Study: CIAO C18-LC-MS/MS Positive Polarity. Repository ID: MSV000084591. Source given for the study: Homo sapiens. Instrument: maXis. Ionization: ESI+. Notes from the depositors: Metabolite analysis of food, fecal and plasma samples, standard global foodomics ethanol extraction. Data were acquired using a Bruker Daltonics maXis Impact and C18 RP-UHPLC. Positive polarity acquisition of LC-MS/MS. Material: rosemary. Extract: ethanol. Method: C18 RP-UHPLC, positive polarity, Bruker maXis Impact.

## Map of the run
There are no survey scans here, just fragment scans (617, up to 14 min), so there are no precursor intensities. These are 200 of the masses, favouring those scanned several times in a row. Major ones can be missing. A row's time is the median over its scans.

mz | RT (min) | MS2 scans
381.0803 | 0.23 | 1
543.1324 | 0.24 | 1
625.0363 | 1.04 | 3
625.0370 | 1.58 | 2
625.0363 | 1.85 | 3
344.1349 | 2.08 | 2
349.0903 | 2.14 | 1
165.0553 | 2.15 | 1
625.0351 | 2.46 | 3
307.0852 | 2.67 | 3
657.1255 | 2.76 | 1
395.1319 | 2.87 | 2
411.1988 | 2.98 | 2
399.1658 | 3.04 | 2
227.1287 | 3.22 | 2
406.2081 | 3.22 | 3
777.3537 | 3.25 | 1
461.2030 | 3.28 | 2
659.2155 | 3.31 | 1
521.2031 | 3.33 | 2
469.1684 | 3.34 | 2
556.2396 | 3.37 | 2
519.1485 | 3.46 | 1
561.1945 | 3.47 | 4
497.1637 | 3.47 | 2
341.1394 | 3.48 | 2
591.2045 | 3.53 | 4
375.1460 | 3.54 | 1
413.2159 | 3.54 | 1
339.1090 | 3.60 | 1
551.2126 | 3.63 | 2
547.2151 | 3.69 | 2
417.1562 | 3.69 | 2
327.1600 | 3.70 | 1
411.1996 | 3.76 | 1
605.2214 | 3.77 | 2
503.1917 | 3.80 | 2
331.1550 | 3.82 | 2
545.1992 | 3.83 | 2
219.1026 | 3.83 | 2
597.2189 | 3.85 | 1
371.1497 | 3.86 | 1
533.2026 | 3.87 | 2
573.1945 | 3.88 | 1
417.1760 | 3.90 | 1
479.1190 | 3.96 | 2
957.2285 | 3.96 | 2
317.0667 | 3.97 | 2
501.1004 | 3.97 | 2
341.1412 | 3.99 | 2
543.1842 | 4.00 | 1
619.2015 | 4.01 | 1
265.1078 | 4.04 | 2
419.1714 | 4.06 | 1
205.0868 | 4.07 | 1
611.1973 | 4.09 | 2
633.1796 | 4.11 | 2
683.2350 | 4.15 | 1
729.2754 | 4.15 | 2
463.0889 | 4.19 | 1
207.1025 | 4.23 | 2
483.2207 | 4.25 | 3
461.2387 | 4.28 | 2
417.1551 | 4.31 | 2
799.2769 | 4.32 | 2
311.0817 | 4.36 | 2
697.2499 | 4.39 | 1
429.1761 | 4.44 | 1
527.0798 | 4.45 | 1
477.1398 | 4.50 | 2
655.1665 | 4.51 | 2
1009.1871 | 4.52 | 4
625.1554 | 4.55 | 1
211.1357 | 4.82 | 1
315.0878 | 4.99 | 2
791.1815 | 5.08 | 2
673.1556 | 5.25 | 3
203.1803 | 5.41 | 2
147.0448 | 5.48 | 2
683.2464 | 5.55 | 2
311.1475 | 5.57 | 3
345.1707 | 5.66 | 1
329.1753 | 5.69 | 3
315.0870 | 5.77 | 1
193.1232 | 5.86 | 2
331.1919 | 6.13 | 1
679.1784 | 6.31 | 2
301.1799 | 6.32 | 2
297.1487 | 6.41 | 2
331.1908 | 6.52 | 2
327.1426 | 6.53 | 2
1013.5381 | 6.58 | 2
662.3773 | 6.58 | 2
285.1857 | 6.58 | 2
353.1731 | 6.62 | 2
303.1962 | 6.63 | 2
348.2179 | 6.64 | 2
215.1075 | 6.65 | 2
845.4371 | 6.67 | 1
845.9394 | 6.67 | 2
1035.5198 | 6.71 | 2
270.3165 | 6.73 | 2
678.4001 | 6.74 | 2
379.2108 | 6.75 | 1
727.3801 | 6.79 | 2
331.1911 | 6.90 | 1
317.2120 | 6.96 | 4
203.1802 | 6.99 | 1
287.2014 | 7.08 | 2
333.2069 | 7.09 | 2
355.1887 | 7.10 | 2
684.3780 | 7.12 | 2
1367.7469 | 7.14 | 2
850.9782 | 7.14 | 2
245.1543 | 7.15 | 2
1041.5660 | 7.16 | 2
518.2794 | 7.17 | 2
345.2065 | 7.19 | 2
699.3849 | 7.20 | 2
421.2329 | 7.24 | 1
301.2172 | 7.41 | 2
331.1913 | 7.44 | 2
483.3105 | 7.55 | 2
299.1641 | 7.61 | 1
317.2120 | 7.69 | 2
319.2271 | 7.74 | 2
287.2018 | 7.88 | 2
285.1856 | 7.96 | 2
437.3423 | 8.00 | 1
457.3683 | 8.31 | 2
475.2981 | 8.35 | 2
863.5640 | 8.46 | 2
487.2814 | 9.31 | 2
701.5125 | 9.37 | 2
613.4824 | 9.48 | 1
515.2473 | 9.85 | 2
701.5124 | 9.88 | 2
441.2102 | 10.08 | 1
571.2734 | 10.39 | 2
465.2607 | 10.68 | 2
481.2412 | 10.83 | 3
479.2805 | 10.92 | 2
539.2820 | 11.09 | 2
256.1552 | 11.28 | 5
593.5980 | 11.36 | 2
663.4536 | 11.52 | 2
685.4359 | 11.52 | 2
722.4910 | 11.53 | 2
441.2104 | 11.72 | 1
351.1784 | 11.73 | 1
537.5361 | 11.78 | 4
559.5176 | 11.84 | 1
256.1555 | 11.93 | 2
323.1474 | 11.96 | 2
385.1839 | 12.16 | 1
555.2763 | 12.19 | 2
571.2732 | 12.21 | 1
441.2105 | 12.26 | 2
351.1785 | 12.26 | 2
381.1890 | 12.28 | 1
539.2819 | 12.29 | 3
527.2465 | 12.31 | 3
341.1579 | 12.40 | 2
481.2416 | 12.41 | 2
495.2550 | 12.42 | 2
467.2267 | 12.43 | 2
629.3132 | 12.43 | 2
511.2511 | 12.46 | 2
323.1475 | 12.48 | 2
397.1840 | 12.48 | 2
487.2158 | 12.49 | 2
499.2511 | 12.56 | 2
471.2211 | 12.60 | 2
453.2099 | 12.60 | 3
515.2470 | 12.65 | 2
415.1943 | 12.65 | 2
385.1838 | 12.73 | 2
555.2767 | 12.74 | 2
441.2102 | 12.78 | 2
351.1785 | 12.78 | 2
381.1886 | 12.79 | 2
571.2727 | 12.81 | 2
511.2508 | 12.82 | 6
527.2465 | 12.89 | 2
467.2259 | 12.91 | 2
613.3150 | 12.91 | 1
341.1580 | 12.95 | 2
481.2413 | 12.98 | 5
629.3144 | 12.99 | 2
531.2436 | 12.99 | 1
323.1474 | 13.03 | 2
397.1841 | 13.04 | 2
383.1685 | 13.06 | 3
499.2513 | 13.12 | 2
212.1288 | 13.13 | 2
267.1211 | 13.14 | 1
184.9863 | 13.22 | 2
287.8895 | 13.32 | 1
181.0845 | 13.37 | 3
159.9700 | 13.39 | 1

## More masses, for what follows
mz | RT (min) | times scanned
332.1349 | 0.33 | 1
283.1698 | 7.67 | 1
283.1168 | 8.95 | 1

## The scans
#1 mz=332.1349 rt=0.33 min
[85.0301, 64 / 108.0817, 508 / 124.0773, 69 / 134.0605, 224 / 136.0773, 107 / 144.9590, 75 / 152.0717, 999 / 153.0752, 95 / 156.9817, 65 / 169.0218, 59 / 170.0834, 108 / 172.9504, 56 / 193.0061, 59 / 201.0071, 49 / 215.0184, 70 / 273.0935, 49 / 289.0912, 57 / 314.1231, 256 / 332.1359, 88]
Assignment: [M+H]+ of C14H21NO8; a weak lead is Pyridoxine + O-Hex, Cc1ncc(COC2OC(CO)C(O)C(O)C2O)c(CO)c1O or something close to it. Estimated probability 0.66. Class: Pyridines and derivatives.
Peaks:
  m/z 108.0817 C7H10N+
  m/z 124.0773 C7H10NO+
  m/z 134.0605 C8H8NO+
  m/z 136.0773 C8H10NO+
  m/z 152.0717 C8H10NO2+
  m/z 215.0184 C8H7O7+
  m/z 314.1231 C14H20NO7+ loss of H2O
  m/z 332.1359 C14H22NO8+ precursor
Ranked candidates for C14H21NO8 [M+H]+:
  Pyridoxine + O-Hex, Cc1ncc(COC2OC(CO)C(O)C(O)C2O)c(CO)c1O, p=24%
  Cc1ncc(COCC2OC(O)C(O)C(O)C2O)c(CO)c1O, p=6%
  Cc1ncc(COC2(CO)OC(CO)C(O)C2O)c(CO)c1O, p=4%
  not listed, p=66%

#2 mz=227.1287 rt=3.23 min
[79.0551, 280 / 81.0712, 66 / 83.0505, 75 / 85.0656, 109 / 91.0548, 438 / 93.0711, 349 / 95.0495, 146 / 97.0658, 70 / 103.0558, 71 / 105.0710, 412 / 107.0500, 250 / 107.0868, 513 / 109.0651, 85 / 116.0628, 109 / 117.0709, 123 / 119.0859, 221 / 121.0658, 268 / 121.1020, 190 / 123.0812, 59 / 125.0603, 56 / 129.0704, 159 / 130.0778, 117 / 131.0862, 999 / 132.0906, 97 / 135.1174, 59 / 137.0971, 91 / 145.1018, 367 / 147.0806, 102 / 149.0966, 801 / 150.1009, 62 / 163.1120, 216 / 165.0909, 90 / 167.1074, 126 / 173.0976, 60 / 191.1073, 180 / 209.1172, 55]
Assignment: Neutral formula C12H18O4 ([M+H]+); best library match 12-hydroxyjasmonic acid, SMILES O=C(O)CC1CCC(=O)C1CC=CCCO. Belongs to Lipids and lipid-like molecules > Fatty Acyls.
Peaks:
  m/z 79.0551 C6H7+
  m/z 81.0712 C6H9+
  m/z 83.0505 C5H7O+
  m/z 85.0656 C5H9O+ from *CC=CCCO
  m/z 91.0548 C7H7+
  m/z 93.0711 C7H9+
  m/z 95.0495 C6H7O+
  m/z 97.0658 C6H9O+
  m/z 103.0558 C8H7+
  m/z 105.0710 C8H9+
  m/z 107.0500 C7H7O+
  m/z 107.0868 C8H11+
  m/z 109.0651 C7H9O+
  m/z 116.0628 C9H8+•
  m/z 117.0709 C9H9+
  m/z 119.0859 C9H11+
  m/z 121.0658 C8H9O+
  m/z 121.1020 C9H13+
  m/z 123.0812 C8H11O+
  m/z 125.0603 C7H9O2+
  m/z 129.0704 C10H9+
  m/z 130.0778 C10H10+•
  m/z 131.0862 C10H11+
  m/z 135.1174 C10H15+ loss of C2H4O4
  m/z 137.0971 C9H13O+ loss of C3H6O3
  m/z 145.1018 C11H13+
  m/z 147.0806 C10H11O+
  m/z 149.0966 C10H13O+ loss of C2H6O3
  m/z 163.1120 C11H15O+ loss of CH2O2 + H2O
  m/z 165.0909 C10H13O2+ loss of C2H6O2
  m/z 167.1074 C10H15O2+ from *C1CCC(=O)C1CC=CCCO
  m/z 173.0976 C12H13O+ loss of 3 H2O
  m/z 191.1073 C12H15O2+ loss of 2 H2O
  m/z 209.1172 C12H17O3+ loss of H2O

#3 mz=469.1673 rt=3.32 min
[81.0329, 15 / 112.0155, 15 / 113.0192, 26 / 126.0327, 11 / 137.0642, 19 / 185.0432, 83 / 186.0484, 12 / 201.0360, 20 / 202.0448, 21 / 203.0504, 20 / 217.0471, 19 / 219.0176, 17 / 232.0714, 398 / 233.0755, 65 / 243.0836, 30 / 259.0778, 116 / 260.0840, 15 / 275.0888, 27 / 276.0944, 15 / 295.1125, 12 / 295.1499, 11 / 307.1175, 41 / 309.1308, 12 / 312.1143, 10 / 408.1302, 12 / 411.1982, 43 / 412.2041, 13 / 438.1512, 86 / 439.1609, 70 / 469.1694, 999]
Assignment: [M+Na]+ of C20H30O11; a weak lead is COc1cc(C=CCO)cc(OC)c1OC(CO)COC1OC(CO)C(O)C(O)C1O or something close to it. Estimated probability 0.63. Class: Organooxygen compounds.
Peaks:
  m/z 185.0432 C6H10NaO5+
  m/z 217.0471 C10H10NaO4+
  m/z 232.0714 C11H13NaO4+•
  m/z 243.0836 C9H16NaO6+
  m/z 275.0888 C13H16NaO5+
  m/z 307.1175 C14H20NaO6+
  m/z 438.1512 C19H27NaO10+•
  m/z 439.1609 C19H28NaO10+ loss of CH2O
  m/z 469.1694 C20H30NaO11+ precursor

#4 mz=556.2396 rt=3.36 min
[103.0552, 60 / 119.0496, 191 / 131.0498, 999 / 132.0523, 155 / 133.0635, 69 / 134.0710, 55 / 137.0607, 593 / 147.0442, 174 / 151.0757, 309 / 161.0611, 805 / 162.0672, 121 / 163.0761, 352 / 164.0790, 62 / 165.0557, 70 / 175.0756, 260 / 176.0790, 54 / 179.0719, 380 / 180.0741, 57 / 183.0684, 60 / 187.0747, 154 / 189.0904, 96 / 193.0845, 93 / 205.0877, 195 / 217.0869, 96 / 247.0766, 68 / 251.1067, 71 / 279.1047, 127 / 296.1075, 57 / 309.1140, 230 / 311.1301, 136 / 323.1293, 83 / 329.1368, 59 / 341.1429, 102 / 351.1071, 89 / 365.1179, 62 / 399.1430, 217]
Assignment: [M+NH4]+ of C26H34O12; a weak lead is COc1cc(C(OC2OC(CO)C(O)C(O)C2O)C(CO)Oc2ccc(C=CCO)cc2OC)ccc1O or something close to it. Estimated probability 0.53.
Peaks:
  m/z 103.0552 C8H7+
  m/z 119.0496 C8H7O+
  m/z 131.0498 C9H7O+
  m/z 147.0442 C9H7O2+
  m/z 151.0757 C9H11O2+
  m/z 161.0611 C10H9O2+
  m/z 163.0761 C10H11O2+
  m/z 165.0557 C9H9O3+
  m/z 175.0756 C11H11O2+
  m/z 179.0719 C10H11O3+
  m/z 205.0877 C12H13O3+
  m/z 217.0869 C13H13O3+
  m/z 247.0766 C17H11O2+
  m/z 251.1067 C17H15O2+
  m/z 279.1047 C18H15O3+
  m/z 296.1075 C21H14NO+
  m/z 351.1071 C17H19O8+

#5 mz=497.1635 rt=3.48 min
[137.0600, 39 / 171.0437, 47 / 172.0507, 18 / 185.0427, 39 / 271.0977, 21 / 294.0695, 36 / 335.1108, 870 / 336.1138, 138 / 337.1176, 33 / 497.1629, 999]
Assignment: 4-Allyl-o-phenylenebis(beta-D-glucopyranoside), C21H30O12, [M+Na]+, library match (level 2). SMILES C=CCc1ccc(OC2OC(CO)C(O)C(O)C2O)c(OC2OC(CO)C(O)C(O)C2O)c1 A positional isomer or stereoisomer could give the same spectrum.
Peaks:
  m/z 171.0437 C9H8NaO2+
  m/z 185.0427 C6H10NaO5+
  m/z 335.1108 C15H20NaO7+
  m/z 497.1629 C21H30NaO12+ precursor

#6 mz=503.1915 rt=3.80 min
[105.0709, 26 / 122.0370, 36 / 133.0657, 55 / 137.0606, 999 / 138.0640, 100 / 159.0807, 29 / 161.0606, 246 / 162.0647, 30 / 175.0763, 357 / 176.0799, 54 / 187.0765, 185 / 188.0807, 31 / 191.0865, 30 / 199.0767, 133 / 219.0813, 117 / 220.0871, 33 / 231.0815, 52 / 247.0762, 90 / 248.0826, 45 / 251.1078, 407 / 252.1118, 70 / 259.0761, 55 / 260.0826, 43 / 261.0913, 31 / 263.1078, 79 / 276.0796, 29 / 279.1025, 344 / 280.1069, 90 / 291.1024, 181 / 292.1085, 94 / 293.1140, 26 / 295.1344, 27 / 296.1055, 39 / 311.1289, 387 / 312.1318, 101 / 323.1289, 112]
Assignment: [M+H-H2O]+, C26H32O11, COc1cc(C2Oc3c(OC)cc(C=CCO)cc3C2CO)ccc1OC1OC(CO)C(O)C(O)C1O, Dehydrodiconiferyl alcohol 4-O-beta-D-glucopyranoside [level 2] Regioisomers cannot be ruled out by MS2. Compound class: 2-arylbenzofuran flavonoids.
Peaks:
  m/z 105.0709 C8H9+
  m/z 133.0657 C9H9O+
  m/z 159.0807 C11H11O+
  m/z 161.0606 C10H9O2+
  m/z 175.0763 C11H11O2+
  m/z 187.0765 C12H11O2+
  m/z 191.0865 C15H11+
  m/z 199.0767 C13H11O2+
  m/z 219.0813 C16H11O+
  m/z 231.0815 C17H11O+
  m/z 247.0762 C17H11O2+
  m/z 251.1078 C17H15O2+
  m/z 259.0761 C18H11O2+
  m/z 263.1078 C18H15O2+
  m/z 279.1025 C18H15O3+
  m/z 291.1024 C19H15O3+
  m/z 295.1344 C19H19O3+
  m/z 311.1289 C19H19O4+
  m/z 323.1289 C20H19O4+

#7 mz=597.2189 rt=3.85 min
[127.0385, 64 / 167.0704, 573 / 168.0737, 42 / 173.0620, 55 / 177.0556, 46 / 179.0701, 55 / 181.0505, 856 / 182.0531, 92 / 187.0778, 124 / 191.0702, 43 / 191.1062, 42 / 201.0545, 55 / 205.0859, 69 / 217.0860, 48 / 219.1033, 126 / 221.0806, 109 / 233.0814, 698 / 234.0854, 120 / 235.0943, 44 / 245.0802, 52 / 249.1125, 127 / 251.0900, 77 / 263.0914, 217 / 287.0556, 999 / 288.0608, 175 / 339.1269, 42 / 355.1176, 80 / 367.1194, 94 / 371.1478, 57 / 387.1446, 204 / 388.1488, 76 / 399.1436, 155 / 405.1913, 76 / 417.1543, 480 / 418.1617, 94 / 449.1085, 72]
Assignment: [M+H]+ of C28H36O14; a weak lead is COc1cc(C(=O)C2COC(c3cc(OC)c(OC4OC(CO)C(O)C(O)C4O)c(OC)c3)C2CO)cc(OC)c1O or something close to it. Estimated probability 0.51. Class: Lignan glycosides.
Peaks:
  m/z 167.0704 C9H11O3+
  m/z 177.0556 C10H9O3+
  m/z 179.0701 C10H11O3+
  m/z 181.0505 C9H9O4+
  m/z 191.0702 C11H11O3+
  m/z 201.0545 C12H9O3+
  m/z 205.0859 C12H13O3+
  m/z 217.0860 C13H13O3+
  m/z 219.1033 C13H15O3+
  m/z 221.0806 C12H13O4+
  m/z 233.0814 C13H13O4+
  m/z 249.1125 C14H17O4+
  m/z 263.0914 C14H15O5+
  m/z 287.0556 C15H11O6+
  m/z 355.1176 C20H19O6+
  m/z 387.1446 C21H23O7+
  m/z 399.1436 C22H23O7+
  m/z 405.1913 C22H29O7+
  m/z 417.1543 C22H25O8+
  m/z 449.1085 C21H21O11+

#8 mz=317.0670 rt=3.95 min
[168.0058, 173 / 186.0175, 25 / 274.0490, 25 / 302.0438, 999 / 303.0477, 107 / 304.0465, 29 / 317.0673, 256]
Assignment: 6-Methoxyluteolin, C16H12O7, [M+H]+, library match (level 2). SMILES COc1c(O)cc2oc(-c3ccc(O)c(O)c3)cc(=O)c2c1O Could also be 3-O-methylquercetin (COc1c(-c2ccc(O)c(O)c2)oc2cc(O)cc(O)c2c1=O). Class: Phenylpropanoids and polyketides > Flavonoids.
Peaks:
  m/z 168.0058 C7H4O5+•
  m/z 302.0438 C15H10O7+•
  m/z 317.0673 C16H13O7+ precursor

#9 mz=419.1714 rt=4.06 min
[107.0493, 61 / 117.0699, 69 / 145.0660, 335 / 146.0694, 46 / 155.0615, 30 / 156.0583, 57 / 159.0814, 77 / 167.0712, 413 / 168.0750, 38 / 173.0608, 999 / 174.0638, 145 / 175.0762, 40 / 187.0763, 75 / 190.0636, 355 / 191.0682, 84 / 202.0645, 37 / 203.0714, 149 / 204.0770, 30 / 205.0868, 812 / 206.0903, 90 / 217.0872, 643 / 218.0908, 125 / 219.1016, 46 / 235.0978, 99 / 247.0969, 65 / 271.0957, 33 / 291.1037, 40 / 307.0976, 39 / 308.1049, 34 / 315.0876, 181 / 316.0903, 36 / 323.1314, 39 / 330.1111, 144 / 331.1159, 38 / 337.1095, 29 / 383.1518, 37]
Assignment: C22H26O8, seen as [M+H]+. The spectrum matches syringaresinol, COc1cc(C2OCC3C(c4cc(OC)c(O)c(OC)c4)OCC23)cc(OC)c1O (MSI level 2).
Peaks:
  m/z 117.0699 C9H9+
  m/z 145.0660 C10H9O+
  m/z 159.0814 C11H11O+
  m/z 167.0712 C9H11O3+
  m/z 173.0608 C11H9O2+
  m/z 187.0763 C12H11O2+
  m/z 190.0636 C11H10O3+•
  m/z 203.0714 C12H11O3+
  m/z 205.0868 C12H13O3+
  m/z 217.0872 C13H13O3+
  m/z 235.0978 C13H15O4+
  m/z 307.0976 C19H15O4+
  m/z 315.0876 C17H15O6+
  m/z 330.1111 C18H18O6+•
  m/z 383.1518 C22H23O6+ loss of 2 H2O

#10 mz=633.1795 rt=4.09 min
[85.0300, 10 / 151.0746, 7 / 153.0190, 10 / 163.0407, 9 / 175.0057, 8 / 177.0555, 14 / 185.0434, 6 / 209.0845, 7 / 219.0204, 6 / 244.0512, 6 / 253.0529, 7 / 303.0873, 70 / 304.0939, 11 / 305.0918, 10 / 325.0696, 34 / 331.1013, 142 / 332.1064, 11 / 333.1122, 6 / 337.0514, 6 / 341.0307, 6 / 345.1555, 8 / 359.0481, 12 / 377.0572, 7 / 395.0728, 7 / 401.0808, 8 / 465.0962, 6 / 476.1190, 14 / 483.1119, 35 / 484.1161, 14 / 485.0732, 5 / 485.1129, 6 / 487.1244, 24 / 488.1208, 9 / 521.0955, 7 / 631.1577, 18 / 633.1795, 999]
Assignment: [M+Na]+ of C28H34O15; probably Neohesperidin, COc1ccc(C2CC(=O)c3c(O)cc(OC4OC(CO)C(O)C(O)C4OC4OC(C)C(O)C(O)C4O)cc3O2)cc1O or a near isomer. Estimated probability 0.85. Class: Flavonoids.
Peaks:
  m/z 151.0746 C7H12NaO2+
  m/z 153.0190 C7H5O4+
  m/z 163.0407 C9H7O3+
  m/z 177.0555 C10H9O3+
  m/z 185.0434 C6H10NaO5+
  m/z 253.0529 C6H14NaO9+
  m/z 325.0696 C16H14NaO6+
  m/z 331.1013 C12H20NaO9+
  m/z 359.0481 C10H15O14+
  m/z 483.1119 C19H24NaO13+
  m/z 487.1244 C22H24NaO11+
  m/z 633.1795 C28H34NaO15+ precursor
Ranked candidates for C28H34O15 [M+Na]+:
  Neohesperidin, COc1ccc(C2CC(=O)c3c(O)cc(OC4OC(CO)C(O)C(O)C4OC4OC(C)C(O)C(O)C4O)cc3O2)cc1O, p=9%
  Hesperidin, COc1ccc(C2CC(=O)c3c(O)cc(OC4OC(COC5OC(C)C(O)C(O)C5O)C(O)C(O)C4O)cc3O2)cc1O, p=6%
  COc1cc(C2CC(=O)c3c(O)cc(OC4OC(CO)C(O)C(O)C4OC4OC(C)C(O)C(O)C4O)cc3O2)ccc1O, p=6%
  COc1ccc(C=CC(=O)c2c(O)cc(OC3OC(CO)C(O)C(O)C3OC3OC(C)C(O)C(O)C3O)cc2O)cc1O, p=6%
  Clematin, COc1cc(C2CC(=O)c3c(O)cc(OC4OC(COC5OC(C)C(O)C(O)C5O)C(O)C(O)C4O)cc3O2)ccc1O, p=4%
  not listed, p=69%

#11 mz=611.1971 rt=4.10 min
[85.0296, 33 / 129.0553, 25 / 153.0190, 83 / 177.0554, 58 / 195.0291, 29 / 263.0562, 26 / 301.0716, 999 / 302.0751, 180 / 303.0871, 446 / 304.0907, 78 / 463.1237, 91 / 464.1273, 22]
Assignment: Appears at about the same time as scan 10, and together they fit one molecule, C28H34O15, as [M+Na]+ there and [M+H]+ here. From this scan alone: [M+H]+ of C28H34O15; probably Hesperidin, COc1ccc(C2CC(=O)c3c(O)cc(OC4OC(COC5OC(C)C(O)C(O)C5O)C(O)C(O)C4O)cc3O2)cc1O or a near isomer. Estimated probability 0.88. Class: Flavonoids.
Peaks:
  m/z 153.0190 C7H5O4+
  m/z 177.0554 C10H9O3+
  m/z 301.0716 C16H13O6+
  m/z 303.0871 C16H15O6+
  m/z 463.1237 C22H23O11+
Ranked candidates for C28H34O15 [M+H]+:
  Hesperidin, COc1ccc(C2CC(=O)c3c(O)cc(OC4OC(COC5OC(C)C(O)C(O)C5O)C(O)C(O)C4O)cc3O2)cc1O, p=43%
  Neohesperidin, COc1ccc(C2CC(=O)c3c(O)cc(OC4OC(CO)C(O)C(O)C4OC4OC(C)C(O)C(O)C4O)cc3O2)cc1O, p=11%
  not listed, p=46%

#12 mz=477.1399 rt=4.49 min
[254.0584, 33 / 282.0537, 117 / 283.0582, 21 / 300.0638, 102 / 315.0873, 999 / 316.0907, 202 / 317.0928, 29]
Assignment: linaroside, COc1ccc(-c2cc(=O)c3c(O)c(OC)c(OC4OC(CO)C(O)C(O)C4O)cc3o2)cc1 or a close isomer (C23H24O11, [M+H]+). Estimated probability 0.99. Class: Flavonoids.
Peaks:
  m/z 282.0537 C16H10O5+•
  m/z 300.0638 C16H12O6+•
  m/z 315.0873 C17H15O6+

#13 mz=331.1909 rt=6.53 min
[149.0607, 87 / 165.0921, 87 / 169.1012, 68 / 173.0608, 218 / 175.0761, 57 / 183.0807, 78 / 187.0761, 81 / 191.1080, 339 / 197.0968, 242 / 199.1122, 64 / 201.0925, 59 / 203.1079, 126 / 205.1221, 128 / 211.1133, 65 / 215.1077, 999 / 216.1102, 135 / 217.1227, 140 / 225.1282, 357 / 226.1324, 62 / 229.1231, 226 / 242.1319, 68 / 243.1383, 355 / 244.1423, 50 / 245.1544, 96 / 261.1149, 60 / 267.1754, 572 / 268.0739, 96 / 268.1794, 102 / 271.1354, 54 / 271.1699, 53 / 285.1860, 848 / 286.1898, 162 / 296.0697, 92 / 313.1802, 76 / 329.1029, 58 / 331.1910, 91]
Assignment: C20H26O4, seen as [M+H]+. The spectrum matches carnosol, CC(C)c1cc2c(c(O)c1O)C13CCCC(C)(C)C1CC2OC3=O (MSI level 2).
Peaks:
  m/z 149.0607 C9H9O2+
  m/z 165.0921 C10H13O2+
  m/z 169.1012 C13H13+
  m/z 173.0608 C11H9O2+
  m/z 175.0761 C11H11O2+
  m/z 183.0807 C13H11O+
  m/z 187.0761 C12H11O2+
  m/z 191.1080 C12H15O2+
  m/z 197.0968 C14H13O+
  m/z 199.1122 C14H15O+
  m/z 201.0925 C13H13O2+
  m/z 203.1079 C13H15O2+
  m/z 205.1221 C13H17O2+
  m/z 211.1133 C15H15O+
  m/z 215.1077 C14H15O2+
  m/z 217.1227 C14H17O2+
  m/z 225.1282 C16H17O+
  m/z 229.1231 C15H17O2+
  m/z 243.1383 C16H19O2+ loss of C4H8O2
  m/z 245.1544 C16H21O2+ loss of C4H6O2
  m/z 261.1149 C15H17O4+ loss of C5H10
  m/z 267.1754 C19H23O+ loss of CH2O2 + H2O
  m/z 271.1354 C17H19O3+ loss of C3H8O
  m/z 271.1699 C18H23O2+ loss of C2H4O2
  m/z 285.1860 C19H25O2+ loss of CH2O2
  m/z 313.1802 C20H25O3+ loss of H2O
  m/z 331.1910 C20H27O4+ precursor

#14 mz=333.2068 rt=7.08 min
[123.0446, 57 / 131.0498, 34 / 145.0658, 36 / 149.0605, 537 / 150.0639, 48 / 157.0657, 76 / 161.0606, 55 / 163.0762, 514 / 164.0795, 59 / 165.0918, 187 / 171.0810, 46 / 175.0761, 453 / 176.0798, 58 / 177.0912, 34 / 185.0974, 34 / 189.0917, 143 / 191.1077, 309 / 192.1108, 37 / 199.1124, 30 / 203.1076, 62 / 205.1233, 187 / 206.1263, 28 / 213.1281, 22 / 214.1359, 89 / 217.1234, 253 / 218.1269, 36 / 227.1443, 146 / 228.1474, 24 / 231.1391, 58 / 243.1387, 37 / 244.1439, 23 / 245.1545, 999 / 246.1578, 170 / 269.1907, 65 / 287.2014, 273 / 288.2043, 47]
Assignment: [M+H]+ of C20H28O4; best candidate, uncertain: Carnosic acid, CC(C)c1cc2c(c(O)c1O)C1(C(=O)O)CCCC(C)(C)C1CC2. Estimated probability 0.52. Class: Prenol lipids.
Peaks:
  m/z 149.0605 C9H9O2+
  m/z 157.0657 C11H9O+
  m/z 161.0606 C10H9O2+
  m/z 163.0762 C10H11O2+
  m/z 165.0918 C10H13O2+
  m/z 171.0810 C12H11O+
  m/z 175.0761 C11H11O2+
  m/z 189.0917 C12H13O2+
  m/z 191.1077 C12H15O2+
  m/z 203.1076 C13H15O2+
  m/z 205.1233 C13H17O2+
  m/z 217.1234 C14H17O2+
  m/z 227.1443 C16H19O+
  m/z 231.1391 C15H19O2+
  m/z 245.1545 C16H21O2+ loss of C4H8O2
  m/z 269.1907 C19H25O+ loss of CH2O2 + H2O
  m/z 287.2014 C19H27O2+ loss of CH2O2
Ranked candidates for C20H28O4 [M+H]+:
  Carnosic acid, CC(C)c1cc2c(c(O)c1O)C1(C(=O)O)CCCC(C)(C)C1CC2, p=52%
  CC(C)c1cc(O)c2c(c1O)CCC1C(C)(C)CCCC21C(=O)O, p=9%
  CC(C)c1cc2c(c(O)c1O)C1(OC=O)CCCC(C)(C)C1CC2, p=9%
  not listed, p=30%

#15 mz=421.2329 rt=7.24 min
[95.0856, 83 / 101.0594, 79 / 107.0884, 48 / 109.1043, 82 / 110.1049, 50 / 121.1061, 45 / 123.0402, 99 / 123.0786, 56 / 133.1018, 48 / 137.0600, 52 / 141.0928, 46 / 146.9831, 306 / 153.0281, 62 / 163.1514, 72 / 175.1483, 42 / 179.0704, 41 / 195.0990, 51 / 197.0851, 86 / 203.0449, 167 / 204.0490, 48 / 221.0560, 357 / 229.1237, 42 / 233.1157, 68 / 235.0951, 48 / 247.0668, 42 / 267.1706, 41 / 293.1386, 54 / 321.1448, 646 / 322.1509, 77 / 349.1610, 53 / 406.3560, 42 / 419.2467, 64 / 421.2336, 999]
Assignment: [M+Na]+ of C18H39O7P; best candidate, uncertain: Tri(butoxyethyl)phosphate, CCCCOCCOP(=O)(OCCOCCCC)OCCOCCCC. Estimated probability 0.56. Class: Organic phosphoric acids and derivatives.
Peaks:
  m/z 95.0856 C7H11+
  m/z 101.0594 C5H9O2+
  m/z 123.0786 C6H12NaO+
  m/z 133.1018 C10H13+
  m/z 141.0928 C8H13O2+
  m/z 146.9831 C2H5NaO4P+
  m/z 175.1483 C13H19+
  m/z 179.0704 C10H11O3+
  m/z 203.0449 C6H13NaO4P+
  m/z 221.0560 C6H15NaO5P+
  m/z 321.1448 C12H27NaO6P+
  m/z 421.2336 C18H39NaO7P+ precursor
Ranked candidates for C18H39O7P [M+Na]+:
  Tri(butoxyethyl)phosphate, CCCCOCCOP(=O)(OCCOCCCC)OCCOCCCC, p=61%
  not listed, p=39%

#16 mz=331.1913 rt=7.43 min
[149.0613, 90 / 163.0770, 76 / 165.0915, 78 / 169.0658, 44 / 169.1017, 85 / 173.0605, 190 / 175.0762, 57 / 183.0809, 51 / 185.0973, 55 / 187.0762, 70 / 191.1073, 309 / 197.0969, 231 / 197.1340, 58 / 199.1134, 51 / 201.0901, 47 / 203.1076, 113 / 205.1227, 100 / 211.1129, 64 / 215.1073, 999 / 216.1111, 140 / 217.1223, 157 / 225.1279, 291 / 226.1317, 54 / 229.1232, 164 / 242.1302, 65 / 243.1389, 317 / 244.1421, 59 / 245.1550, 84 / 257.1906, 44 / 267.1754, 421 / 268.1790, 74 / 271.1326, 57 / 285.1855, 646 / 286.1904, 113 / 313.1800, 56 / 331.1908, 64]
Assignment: [M+H]+ of C20H26O4; a weak lead is CC(C)c1cc(O)c2c(c1O)C1CC3C(C)(C)CCCC23C(=O)O1 or something close to it. Estimated probability 0.51.
Peaks:
  m/z 149.0613 C9H9O2+
  m/z 163.0770 C10H11O2+
  m/z 165.0915 C10H13O2+
  m/z 169.0658 C12H9O+
  m/z 169.1017 C13H13+
  m/z 173.0605 C11H9O2+
  m/z 175.0762 C11H11O2+
  m/z 183.0809 C13H11O+
  m/z 185.0973 C13H13O+
  m/z 187.0762 C12H11O2+
  m/z 191.1073 C12H15O2+
  m/z 197.0969 C14H13O+
  m/z 197.1340 C15H17+
  m/z 199.1134 C14H15O+
  m/z 203.1076 C13H15O2+
  m/z 205.1227 C13H17O2+
  m/z 211.1129 C15H15O+
  m/z 215.1073 C14H15O2+
  m/z 217.1223 C14H17O2+
  m/z 225.1279 C16H17O+
  m/z 229.1232 C15H17O2+
  m/z 243.1389 C16H19O2+ loss of C4H8O2
  m/z 245.1550 C16H21O2+ loss of C4H6O2
  m/z 257.1906 C18H25O+ loss of C2H2O3
  m/z 267.1754 C19H23O+ loss of CH2O2 + H2O
  m/z 271.1326 C17H19O3+ loss of C3H8O
  m/z 285.1855 C19H25O2+ loss of CH2O2
  m/z 313.1800 C20H25O3+ loss of H2O
  m/z 331.1908 C20H27O4+ precursor

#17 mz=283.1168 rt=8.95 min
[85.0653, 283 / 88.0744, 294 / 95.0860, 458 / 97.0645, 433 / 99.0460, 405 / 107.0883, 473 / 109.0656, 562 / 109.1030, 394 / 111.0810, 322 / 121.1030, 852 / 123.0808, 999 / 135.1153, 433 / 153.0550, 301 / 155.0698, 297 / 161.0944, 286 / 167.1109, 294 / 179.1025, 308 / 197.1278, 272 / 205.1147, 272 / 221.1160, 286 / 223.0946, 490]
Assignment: [M+Na]+ of C13H16N4O2; a weak lead is Diaveridine, COc1ccc(Cc2cnc(N)nc2N)cc1OC or something close to it. Estimated probability 0.55.
Peaks:
  m/z 85.0653 C5H9O+
  m/z 95.0860 C7H11+
  m/z 97.0645 C6H9O+
  m/z 109.0656 C7H9O+
  m/z 111.0810 C7H11O+
  m/z 123.0808 C8H11O+
  m/z 155.0698 C6H9N3O2+•
  m/z 161.0944 C9H14NaO+
Ranked candidates for C13H16N4O2 [M+Na]+:
  Diaveridine, COc1ccc(Cc2cnc(N)nc2N)cc1OC, p=33%
  not listed, p=67%

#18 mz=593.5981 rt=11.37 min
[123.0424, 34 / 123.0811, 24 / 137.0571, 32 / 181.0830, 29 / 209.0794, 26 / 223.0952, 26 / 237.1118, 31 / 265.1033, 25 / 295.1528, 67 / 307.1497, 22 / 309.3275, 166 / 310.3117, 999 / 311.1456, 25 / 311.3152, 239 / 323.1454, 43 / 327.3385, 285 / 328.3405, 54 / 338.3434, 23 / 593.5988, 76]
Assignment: [M+H]+ of C38H76N2O2; a weak lead is CCCCCCCCCCCCCCCCCC(=O)NCCNC(=O)CCCCCCCCCCCCCCCCC or something close to it. Estimated probability 0.66.
Peaks:
  m/z 309.3275 C20H41N2+
  m/z 310.3117 C20H40NO+
  m/z 327.3385 C20H43N2O+
  m/z 593.5988 C38H77N2O2+ precursor

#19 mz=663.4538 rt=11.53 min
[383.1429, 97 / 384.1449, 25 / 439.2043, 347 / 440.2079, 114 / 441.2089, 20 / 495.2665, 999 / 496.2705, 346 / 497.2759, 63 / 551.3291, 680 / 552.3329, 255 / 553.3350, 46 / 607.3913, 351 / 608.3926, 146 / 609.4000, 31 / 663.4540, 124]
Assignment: Tris(2,4-di-tert-butylphenyl)phosphate, C42H63O4P, [M+H]+, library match (level 2). SMILES CC(C)(C)c1ccc(OP(=O)(Oc2ccc(C(C)(C)C)cc2C(C)(C)C)Oc2ccc(C(C)(C)C)cc2C(C)(C)C)c(C(C)(C)C)c1.
Peaks:
  m/z 383.1429 C22H24O4P+
  m/z 439.2043 C26H32O4P+
  m/z 495.2665 C30H40O4P+
  m/z 551.3291 C34H48O4P+
  m/z 607.3913 C38H56O4P+ loss of C4H8
  m/z 663.4540 C42H64O4P+ precursor

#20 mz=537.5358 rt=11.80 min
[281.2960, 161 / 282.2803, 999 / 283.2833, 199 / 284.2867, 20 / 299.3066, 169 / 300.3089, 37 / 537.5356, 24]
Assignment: [M+H]+ of C34H68N2O2; a weak lead is N-[2-(hexadecanoylamino)ethyl]hexadecanamide, CCCCCCCCCCCCCCCC(=O)NCCNC(=O)CCCCCCCCCCCCCCC or something close to it. Estimated probability 0.68. Class: Fatty Acyls.
Peaks:
  m/z 281.2960 C18H37N2+
  m/z 282.2803 C18H36NO+
  m/z 299.3066 C18H39N2O+
  m/z 537.5356 C34H69N2O2+ precursor

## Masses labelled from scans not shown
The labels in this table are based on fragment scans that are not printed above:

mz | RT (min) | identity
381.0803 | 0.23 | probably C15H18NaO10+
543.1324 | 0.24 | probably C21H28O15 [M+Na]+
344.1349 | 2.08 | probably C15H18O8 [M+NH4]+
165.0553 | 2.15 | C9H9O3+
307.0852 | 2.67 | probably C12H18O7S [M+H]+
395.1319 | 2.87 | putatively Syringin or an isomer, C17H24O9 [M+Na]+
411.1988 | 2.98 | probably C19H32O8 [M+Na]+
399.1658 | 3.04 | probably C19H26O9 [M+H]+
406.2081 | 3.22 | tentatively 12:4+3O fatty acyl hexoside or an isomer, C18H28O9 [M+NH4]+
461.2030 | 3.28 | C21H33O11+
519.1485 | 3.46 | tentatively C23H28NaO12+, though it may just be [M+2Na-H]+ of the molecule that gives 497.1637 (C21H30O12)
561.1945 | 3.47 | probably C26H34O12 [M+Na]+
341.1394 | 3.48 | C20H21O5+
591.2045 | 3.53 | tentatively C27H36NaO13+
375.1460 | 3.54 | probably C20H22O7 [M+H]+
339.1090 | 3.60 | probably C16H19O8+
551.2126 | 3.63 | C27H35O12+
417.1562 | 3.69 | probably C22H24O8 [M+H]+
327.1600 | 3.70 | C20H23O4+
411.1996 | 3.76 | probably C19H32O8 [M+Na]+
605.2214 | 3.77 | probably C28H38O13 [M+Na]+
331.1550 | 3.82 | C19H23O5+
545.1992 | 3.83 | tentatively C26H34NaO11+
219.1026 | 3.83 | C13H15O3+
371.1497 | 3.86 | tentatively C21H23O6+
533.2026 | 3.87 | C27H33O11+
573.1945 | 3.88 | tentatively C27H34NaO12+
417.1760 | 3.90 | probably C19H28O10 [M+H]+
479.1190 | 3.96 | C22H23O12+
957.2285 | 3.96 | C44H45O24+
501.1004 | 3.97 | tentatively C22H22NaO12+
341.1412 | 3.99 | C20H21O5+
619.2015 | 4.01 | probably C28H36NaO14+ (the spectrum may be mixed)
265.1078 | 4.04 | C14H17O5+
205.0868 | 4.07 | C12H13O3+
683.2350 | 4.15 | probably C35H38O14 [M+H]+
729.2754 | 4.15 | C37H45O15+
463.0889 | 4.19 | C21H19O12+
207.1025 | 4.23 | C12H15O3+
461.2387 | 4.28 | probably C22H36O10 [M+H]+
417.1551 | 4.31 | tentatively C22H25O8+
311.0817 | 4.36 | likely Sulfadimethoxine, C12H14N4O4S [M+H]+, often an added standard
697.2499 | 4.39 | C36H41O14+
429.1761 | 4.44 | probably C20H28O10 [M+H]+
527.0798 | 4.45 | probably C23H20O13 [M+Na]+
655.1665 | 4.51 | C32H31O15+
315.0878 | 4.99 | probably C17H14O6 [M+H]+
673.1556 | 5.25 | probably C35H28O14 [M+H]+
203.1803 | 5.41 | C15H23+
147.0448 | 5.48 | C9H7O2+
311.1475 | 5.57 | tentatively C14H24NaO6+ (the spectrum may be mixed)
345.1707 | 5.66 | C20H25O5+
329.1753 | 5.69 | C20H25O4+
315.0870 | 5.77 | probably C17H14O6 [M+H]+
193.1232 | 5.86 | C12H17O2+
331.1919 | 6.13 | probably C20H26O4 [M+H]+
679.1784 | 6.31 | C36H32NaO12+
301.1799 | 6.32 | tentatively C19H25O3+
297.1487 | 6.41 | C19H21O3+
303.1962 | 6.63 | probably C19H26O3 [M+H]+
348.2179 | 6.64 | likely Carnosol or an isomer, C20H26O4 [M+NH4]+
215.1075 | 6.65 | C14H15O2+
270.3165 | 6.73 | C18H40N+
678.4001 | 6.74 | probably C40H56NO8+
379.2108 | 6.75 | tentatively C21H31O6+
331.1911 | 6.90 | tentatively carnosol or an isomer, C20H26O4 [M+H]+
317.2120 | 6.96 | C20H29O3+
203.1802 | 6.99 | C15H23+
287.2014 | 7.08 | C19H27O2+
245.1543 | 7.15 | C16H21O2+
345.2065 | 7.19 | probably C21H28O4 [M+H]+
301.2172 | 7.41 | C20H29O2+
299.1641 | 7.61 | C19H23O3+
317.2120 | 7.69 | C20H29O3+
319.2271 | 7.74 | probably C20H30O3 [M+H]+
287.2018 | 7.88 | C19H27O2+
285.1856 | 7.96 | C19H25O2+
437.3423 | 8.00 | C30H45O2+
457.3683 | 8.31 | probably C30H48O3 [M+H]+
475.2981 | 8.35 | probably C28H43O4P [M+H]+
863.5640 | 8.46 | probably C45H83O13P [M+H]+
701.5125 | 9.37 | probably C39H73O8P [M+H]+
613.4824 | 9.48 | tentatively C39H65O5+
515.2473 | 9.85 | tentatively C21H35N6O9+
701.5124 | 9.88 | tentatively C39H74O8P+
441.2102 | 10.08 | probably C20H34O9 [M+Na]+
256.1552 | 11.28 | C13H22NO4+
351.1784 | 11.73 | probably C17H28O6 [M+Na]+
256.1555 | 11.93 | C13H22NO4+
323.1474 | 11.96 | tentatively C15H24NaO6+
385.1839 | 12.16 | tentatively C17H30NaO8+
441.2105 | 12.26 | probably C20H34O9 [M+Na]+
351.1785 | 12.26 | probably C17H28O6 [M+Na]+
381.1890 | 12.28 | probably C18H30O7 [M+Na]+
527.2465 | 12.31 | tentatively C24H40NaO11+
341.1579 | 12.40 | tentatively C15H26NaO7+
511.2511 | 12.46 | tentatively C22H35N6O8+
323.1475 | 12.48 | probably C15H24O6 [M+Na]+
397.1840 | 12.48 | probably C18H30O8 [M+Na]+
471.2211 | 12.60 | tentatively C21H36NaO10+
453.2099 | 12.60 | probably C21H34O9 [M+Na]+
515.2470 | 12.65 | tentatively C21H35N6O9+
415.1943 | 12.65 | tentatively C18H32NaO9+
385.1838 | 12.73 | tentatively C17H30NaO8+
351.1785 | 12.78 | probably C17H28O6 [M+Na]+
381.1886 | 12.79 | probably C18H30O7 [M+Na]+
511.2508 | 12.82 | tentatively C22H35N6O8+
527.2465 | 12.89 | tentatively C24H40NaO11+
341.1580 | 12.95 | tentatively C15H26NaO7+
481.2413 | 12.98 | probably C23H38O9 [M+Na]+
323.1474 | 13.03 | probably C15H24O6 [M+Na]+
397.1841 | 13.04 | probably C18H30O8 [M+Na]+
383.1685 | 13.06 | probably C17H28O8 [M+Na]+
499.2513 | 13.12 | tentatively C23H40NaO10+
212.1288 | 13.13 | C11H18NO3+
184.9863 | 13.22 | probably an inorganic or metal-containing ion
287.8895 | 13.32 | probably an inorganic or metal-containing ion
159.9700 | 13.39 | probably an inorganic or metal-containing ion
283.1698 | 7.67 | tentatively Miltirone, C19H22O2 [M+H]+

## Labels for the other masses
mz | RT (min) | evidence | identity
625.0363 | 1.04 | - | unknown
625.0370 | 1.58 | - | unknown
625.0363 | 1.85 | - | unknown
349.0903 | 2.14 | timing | probably [M+Na]+ of the molecule that gives 344.1349 (C15H18O8)
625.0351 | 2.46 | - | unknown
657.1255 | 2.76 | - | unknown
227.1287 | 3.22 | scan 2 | putatively 12-hydroxyjasmonic acid, C12H18O4 [M+H]+
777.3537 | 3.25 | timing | probably [2M+H]+ of the molecule that gives 406.2081 (tentatively 12:4+3O fatty acyl hexoside or an isomer)
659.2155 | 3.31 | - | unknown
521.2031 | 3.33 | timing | probably [M+H-H2O]+ of the molecule that gives 556.2396 (C26H34O12)
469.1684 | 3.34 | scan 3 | tentatively COc1cc(C=CCO)cc(OC)c1OC(CO)COC1OC(CO)C(O)C(O)C1O or an isomer, C20H30O11 [M+Na]+
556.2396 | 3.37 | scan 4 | tentatively COc1cc(C(OC2OC(CO)C(O)C(O)C2O)C(CO)Oc2ccc(C=CCO)cc2OC)ccc1O or an isomer, C26H34O12 [M+NH4]+
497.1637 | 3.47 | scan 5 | putatively 4-Allyl-o-phenylenebis(beta-D-glucopyranoside) or an isomer, C21H30O12 [M+Na]+
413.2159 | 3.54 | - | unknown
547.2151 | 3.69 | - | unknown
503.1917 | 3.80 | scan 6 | putatively Dehydrodiconiferyl alcohol 4-O-beta-D-glucopyranoside or an isomer, C26H32O11 [M+H-H2O]+
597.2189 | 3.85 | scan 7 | tentatively COc1cc(C(=O)C2COC(c3cc(OC)c(OC4OC(CO)C(O)C(O)C4O)c(OC)c3)C2CO)cc(OC)c1O or an isomer, C28H36O14 [M+H]+
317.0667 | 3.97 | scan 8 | putatively 6-Methoxyluteolin or an isomer, C16H12O7 [M+H]+
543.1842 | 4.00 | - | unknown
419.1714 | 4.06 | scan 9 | putatively syringaresinol, C22H26O8 [M+H]+
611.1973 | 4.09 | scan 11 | likely Hesperidin or an isomer, C28H34O15 [M+H]+
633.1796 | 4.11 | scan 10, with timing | likely Neohesperidin or an isomer, C28H34O15 [M+Na]+, though it may just be [M+Na]+ of the molecule that gives 611.1973 (likely Hesperidin or an isomer)
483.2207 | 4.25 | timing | probably [M+Na]+ of the molecule that gives 461.2387 (C22H36O10)
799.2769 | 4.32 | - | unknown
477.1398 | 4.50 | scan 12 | linaroside or an isomer, C23H24O11 [M+H]+
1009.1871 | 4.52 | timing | probably [2M+H]+ of the molecule that gives 527.0798 (C23H20O13)
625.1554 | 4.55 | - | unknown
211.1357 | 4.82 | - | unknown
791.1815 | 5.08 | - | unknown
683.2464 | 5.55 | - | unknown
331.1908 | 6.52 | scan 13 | putatively carnosol, C20H26O4 [M+H]+
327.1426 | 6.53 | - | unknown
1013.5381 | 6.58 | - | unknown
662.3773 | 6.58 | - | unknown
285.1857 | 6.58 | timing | probably [M+H-H2O]+ of the molecule that gives 303.1962 (C19H26O3)
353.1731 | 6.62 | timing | probably [M+Na]+ of the molecule that gives 348.2179 (likely Carnosol or an isomer)
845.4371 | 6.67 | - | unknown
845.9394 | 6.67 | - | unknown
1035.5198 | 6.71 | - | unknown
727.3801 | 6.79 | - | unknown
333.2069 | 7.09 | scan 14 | tentatively Carnosic acid, C20H28O4 [M+H]+
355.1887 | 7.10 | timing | probably [M+Na]+ of the molecule that gives 333.2069 (tentatively Carnosic acid)
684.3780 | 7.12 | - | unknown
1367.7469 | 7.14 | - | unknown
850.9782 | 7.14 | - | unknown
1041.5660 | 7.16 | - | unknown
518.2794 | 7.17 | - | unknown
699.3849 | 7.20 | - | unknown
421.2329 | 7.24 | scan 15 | tentatively Tri(butoxyethyl)phosphate, C18H39O7P [M+Na]+, usually a lab contaminant
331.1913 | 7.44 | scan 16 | tentatively CC(C)c1cc(O)c2c(c1O)C1CC3C(C)(C)CCCC23C(=O)O1 or an isomer, C20H26O4 [M+H]+
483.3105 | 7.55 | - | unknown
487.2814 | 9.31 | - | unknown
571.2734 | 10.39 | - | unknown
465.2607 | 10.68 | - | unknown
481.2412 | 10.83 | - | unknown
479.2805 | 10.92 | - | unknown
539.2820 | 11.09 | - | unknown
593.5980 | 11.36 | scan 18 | tentatively CCCCCCCCCCCCCCCCCC(=O)NCCNC(=O)CCCCCCCCCCCCCCCCC or an isomer, C38H76N2O2 [M+H]+, usually a lab contaminant
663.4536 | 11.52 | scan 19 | putatively Tris(2,4-di-tert-butylphenyl)phosphate, C42H63O4P [M+H]+, usually a lab contaminant
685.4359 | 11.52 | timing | probably [M+Na]+ of the molecule that gives 663.4536 (putatively Tris(2,4-di-tert-butylphenyl)phosphate), usually a lab contaminant
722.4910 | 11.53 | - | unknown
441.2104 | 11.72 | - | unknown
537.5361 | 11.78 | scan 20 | tentatively N-[2-(hexadecanoylamino)ethyl]hexadecanamide or an isomer, C34H68N2O2 [M+H]+, usually a lab contaminant
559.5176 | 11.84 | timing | probably [M+Na]+ of the molecule that gives 537.5361 (tentatively N-[2-(hexadecanoylamino)ethyl]hexadecanamide or an isomer), usually a lab contaminant
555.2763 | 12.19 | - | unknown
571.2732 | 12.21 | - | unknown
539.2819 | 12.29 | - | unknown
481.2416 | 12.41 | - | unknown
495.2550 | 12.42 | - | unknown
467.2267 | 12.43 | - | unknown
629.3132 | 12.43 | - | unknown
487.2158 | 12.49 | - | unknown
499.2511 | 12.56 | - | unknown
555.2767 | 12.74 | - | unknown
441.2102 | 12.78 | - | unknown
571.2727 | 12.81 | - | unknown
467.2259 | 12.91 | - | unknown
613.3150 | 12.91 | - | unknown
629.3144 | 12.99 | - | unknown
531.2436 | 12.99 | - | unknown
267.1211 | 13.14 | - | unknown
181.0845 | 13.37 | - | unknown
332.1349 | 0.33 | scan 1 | tentatively Pyridoxine + O-Hex or an isomer, C14H21NO8 [M+H]+
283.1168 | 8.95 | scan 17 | tentatively Diaveridine or an isomer, C13H16N4O2 [M+Na]+

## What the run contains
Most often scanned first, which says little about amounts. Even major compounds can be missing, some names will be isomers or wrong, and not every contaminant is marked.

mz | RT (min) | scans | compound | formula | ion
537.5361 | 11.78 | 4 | tentatively N-[2-(hexadecanoylamino)ethyl]hexadecanamide or an isomer, usually a lab contaminant | C34H68N2O2 | [M+H]+
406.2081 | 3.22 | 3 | tentatively 12:4+3O fatty acyl hexoside or an isomer | C18H28O9 | [M+NH4]+
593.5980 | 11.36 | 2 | tentatively CCCCCCCCCCCCCCCCCC(=O)NCCNC(=O)CCCCCCCCCCCCCCCCC or an isomer, usually a lab contaminant | C38H76N2O2 | [M+H]+
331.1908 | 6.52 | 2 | putatively carnosol | C20H26O4 | [M+H]+
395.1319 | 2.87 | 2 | putatively Syringin or an isomer | C17H24O9 | [M+Na]+
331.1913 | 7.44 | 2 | tentatively CC(C)c1cc(O)c2c(c1O)C1CC3C(C)(C)CCCC23C(=O)O1 or an isomer | C20H26O4 | [M+H]+
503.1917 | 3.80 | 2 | putatively Dehydrodiconiferyl alcohol 4-O-beta-D-glucopyranoside or an isomer | C26H32O11 | [M+H-H2O]+
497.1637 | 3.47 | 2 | putatively 4-Allyl-o-phenylenebis(beta-D-glucopyranoside) or an isomer | C21H30O12 | [M+Na]+
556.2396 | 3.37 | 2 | tentatively COc1cc(C(OC2OC(CO)C(O)C(O)C2O)C(CO)Oc2ccc(C=CCO)cc2OC)ccc1O or an isomer | C26H34O12 | [M+NH4]+
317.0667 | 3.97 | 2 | putatively 6-Methoxyluteolin or an isomer | C16H12O7 | [M+H]+
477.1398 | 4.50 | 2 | linaroside or an isomer | C23H24O11 | [M+H]+
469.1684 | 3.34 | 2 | tentatively COc1cc(C=CCO)cc(OC)c1OC(CO)COC1OC(CO)C(O)C(O)C1O or an isomer | C20H30O11 | [M+Na]+
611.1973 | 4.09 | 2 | likely Hesperidin or an isomer | C28H34O15 | [M+H]+
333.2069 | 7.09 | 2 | tentatively Carnosic acid | C20H28O4 | [M+H]+
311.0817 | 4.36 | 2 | likely Sulfadimethoxine, often an added standard | C12H14N4O4S | [M+H]+
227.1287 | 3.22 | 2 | putatively 12-hydroxyjasmonic acid | C12H18O4 | [M+H]+
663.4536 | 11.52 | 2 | putatively Tris(2,4-di-tert-butylphenyl)phosphate, usually a lab contaminant | C42H63O4P | [M+H]+
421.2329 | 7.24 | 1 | tentatively Tri(butoxyethyl)phosphate, usually a lab contaminant | C18H39O7P | [M+Na]+
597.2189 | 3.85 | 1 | tentatively COc1cc(C(=O)C2COC(c3cc(OC)c(OC4OC(CO)C(O)C(O)C4O)c(OC)c3)C2CO)cc(OC)c1O or an isomer | C28H36O14 | [M+H]+
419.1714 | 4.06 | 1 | putatively syringaresinol | C22H26O8 | [M+H]+
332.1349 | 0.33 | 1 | tentatively Pyridoxine + O-Hex or an isomer | C14H21NO8 | [M+H]+
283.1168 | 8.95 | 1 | tentatively Diaveridine or an isomer | C13H16N4O2 | [M+Na]+
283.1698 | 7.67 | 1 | tentatively Miltirone | C19H22O2 | [M+H]+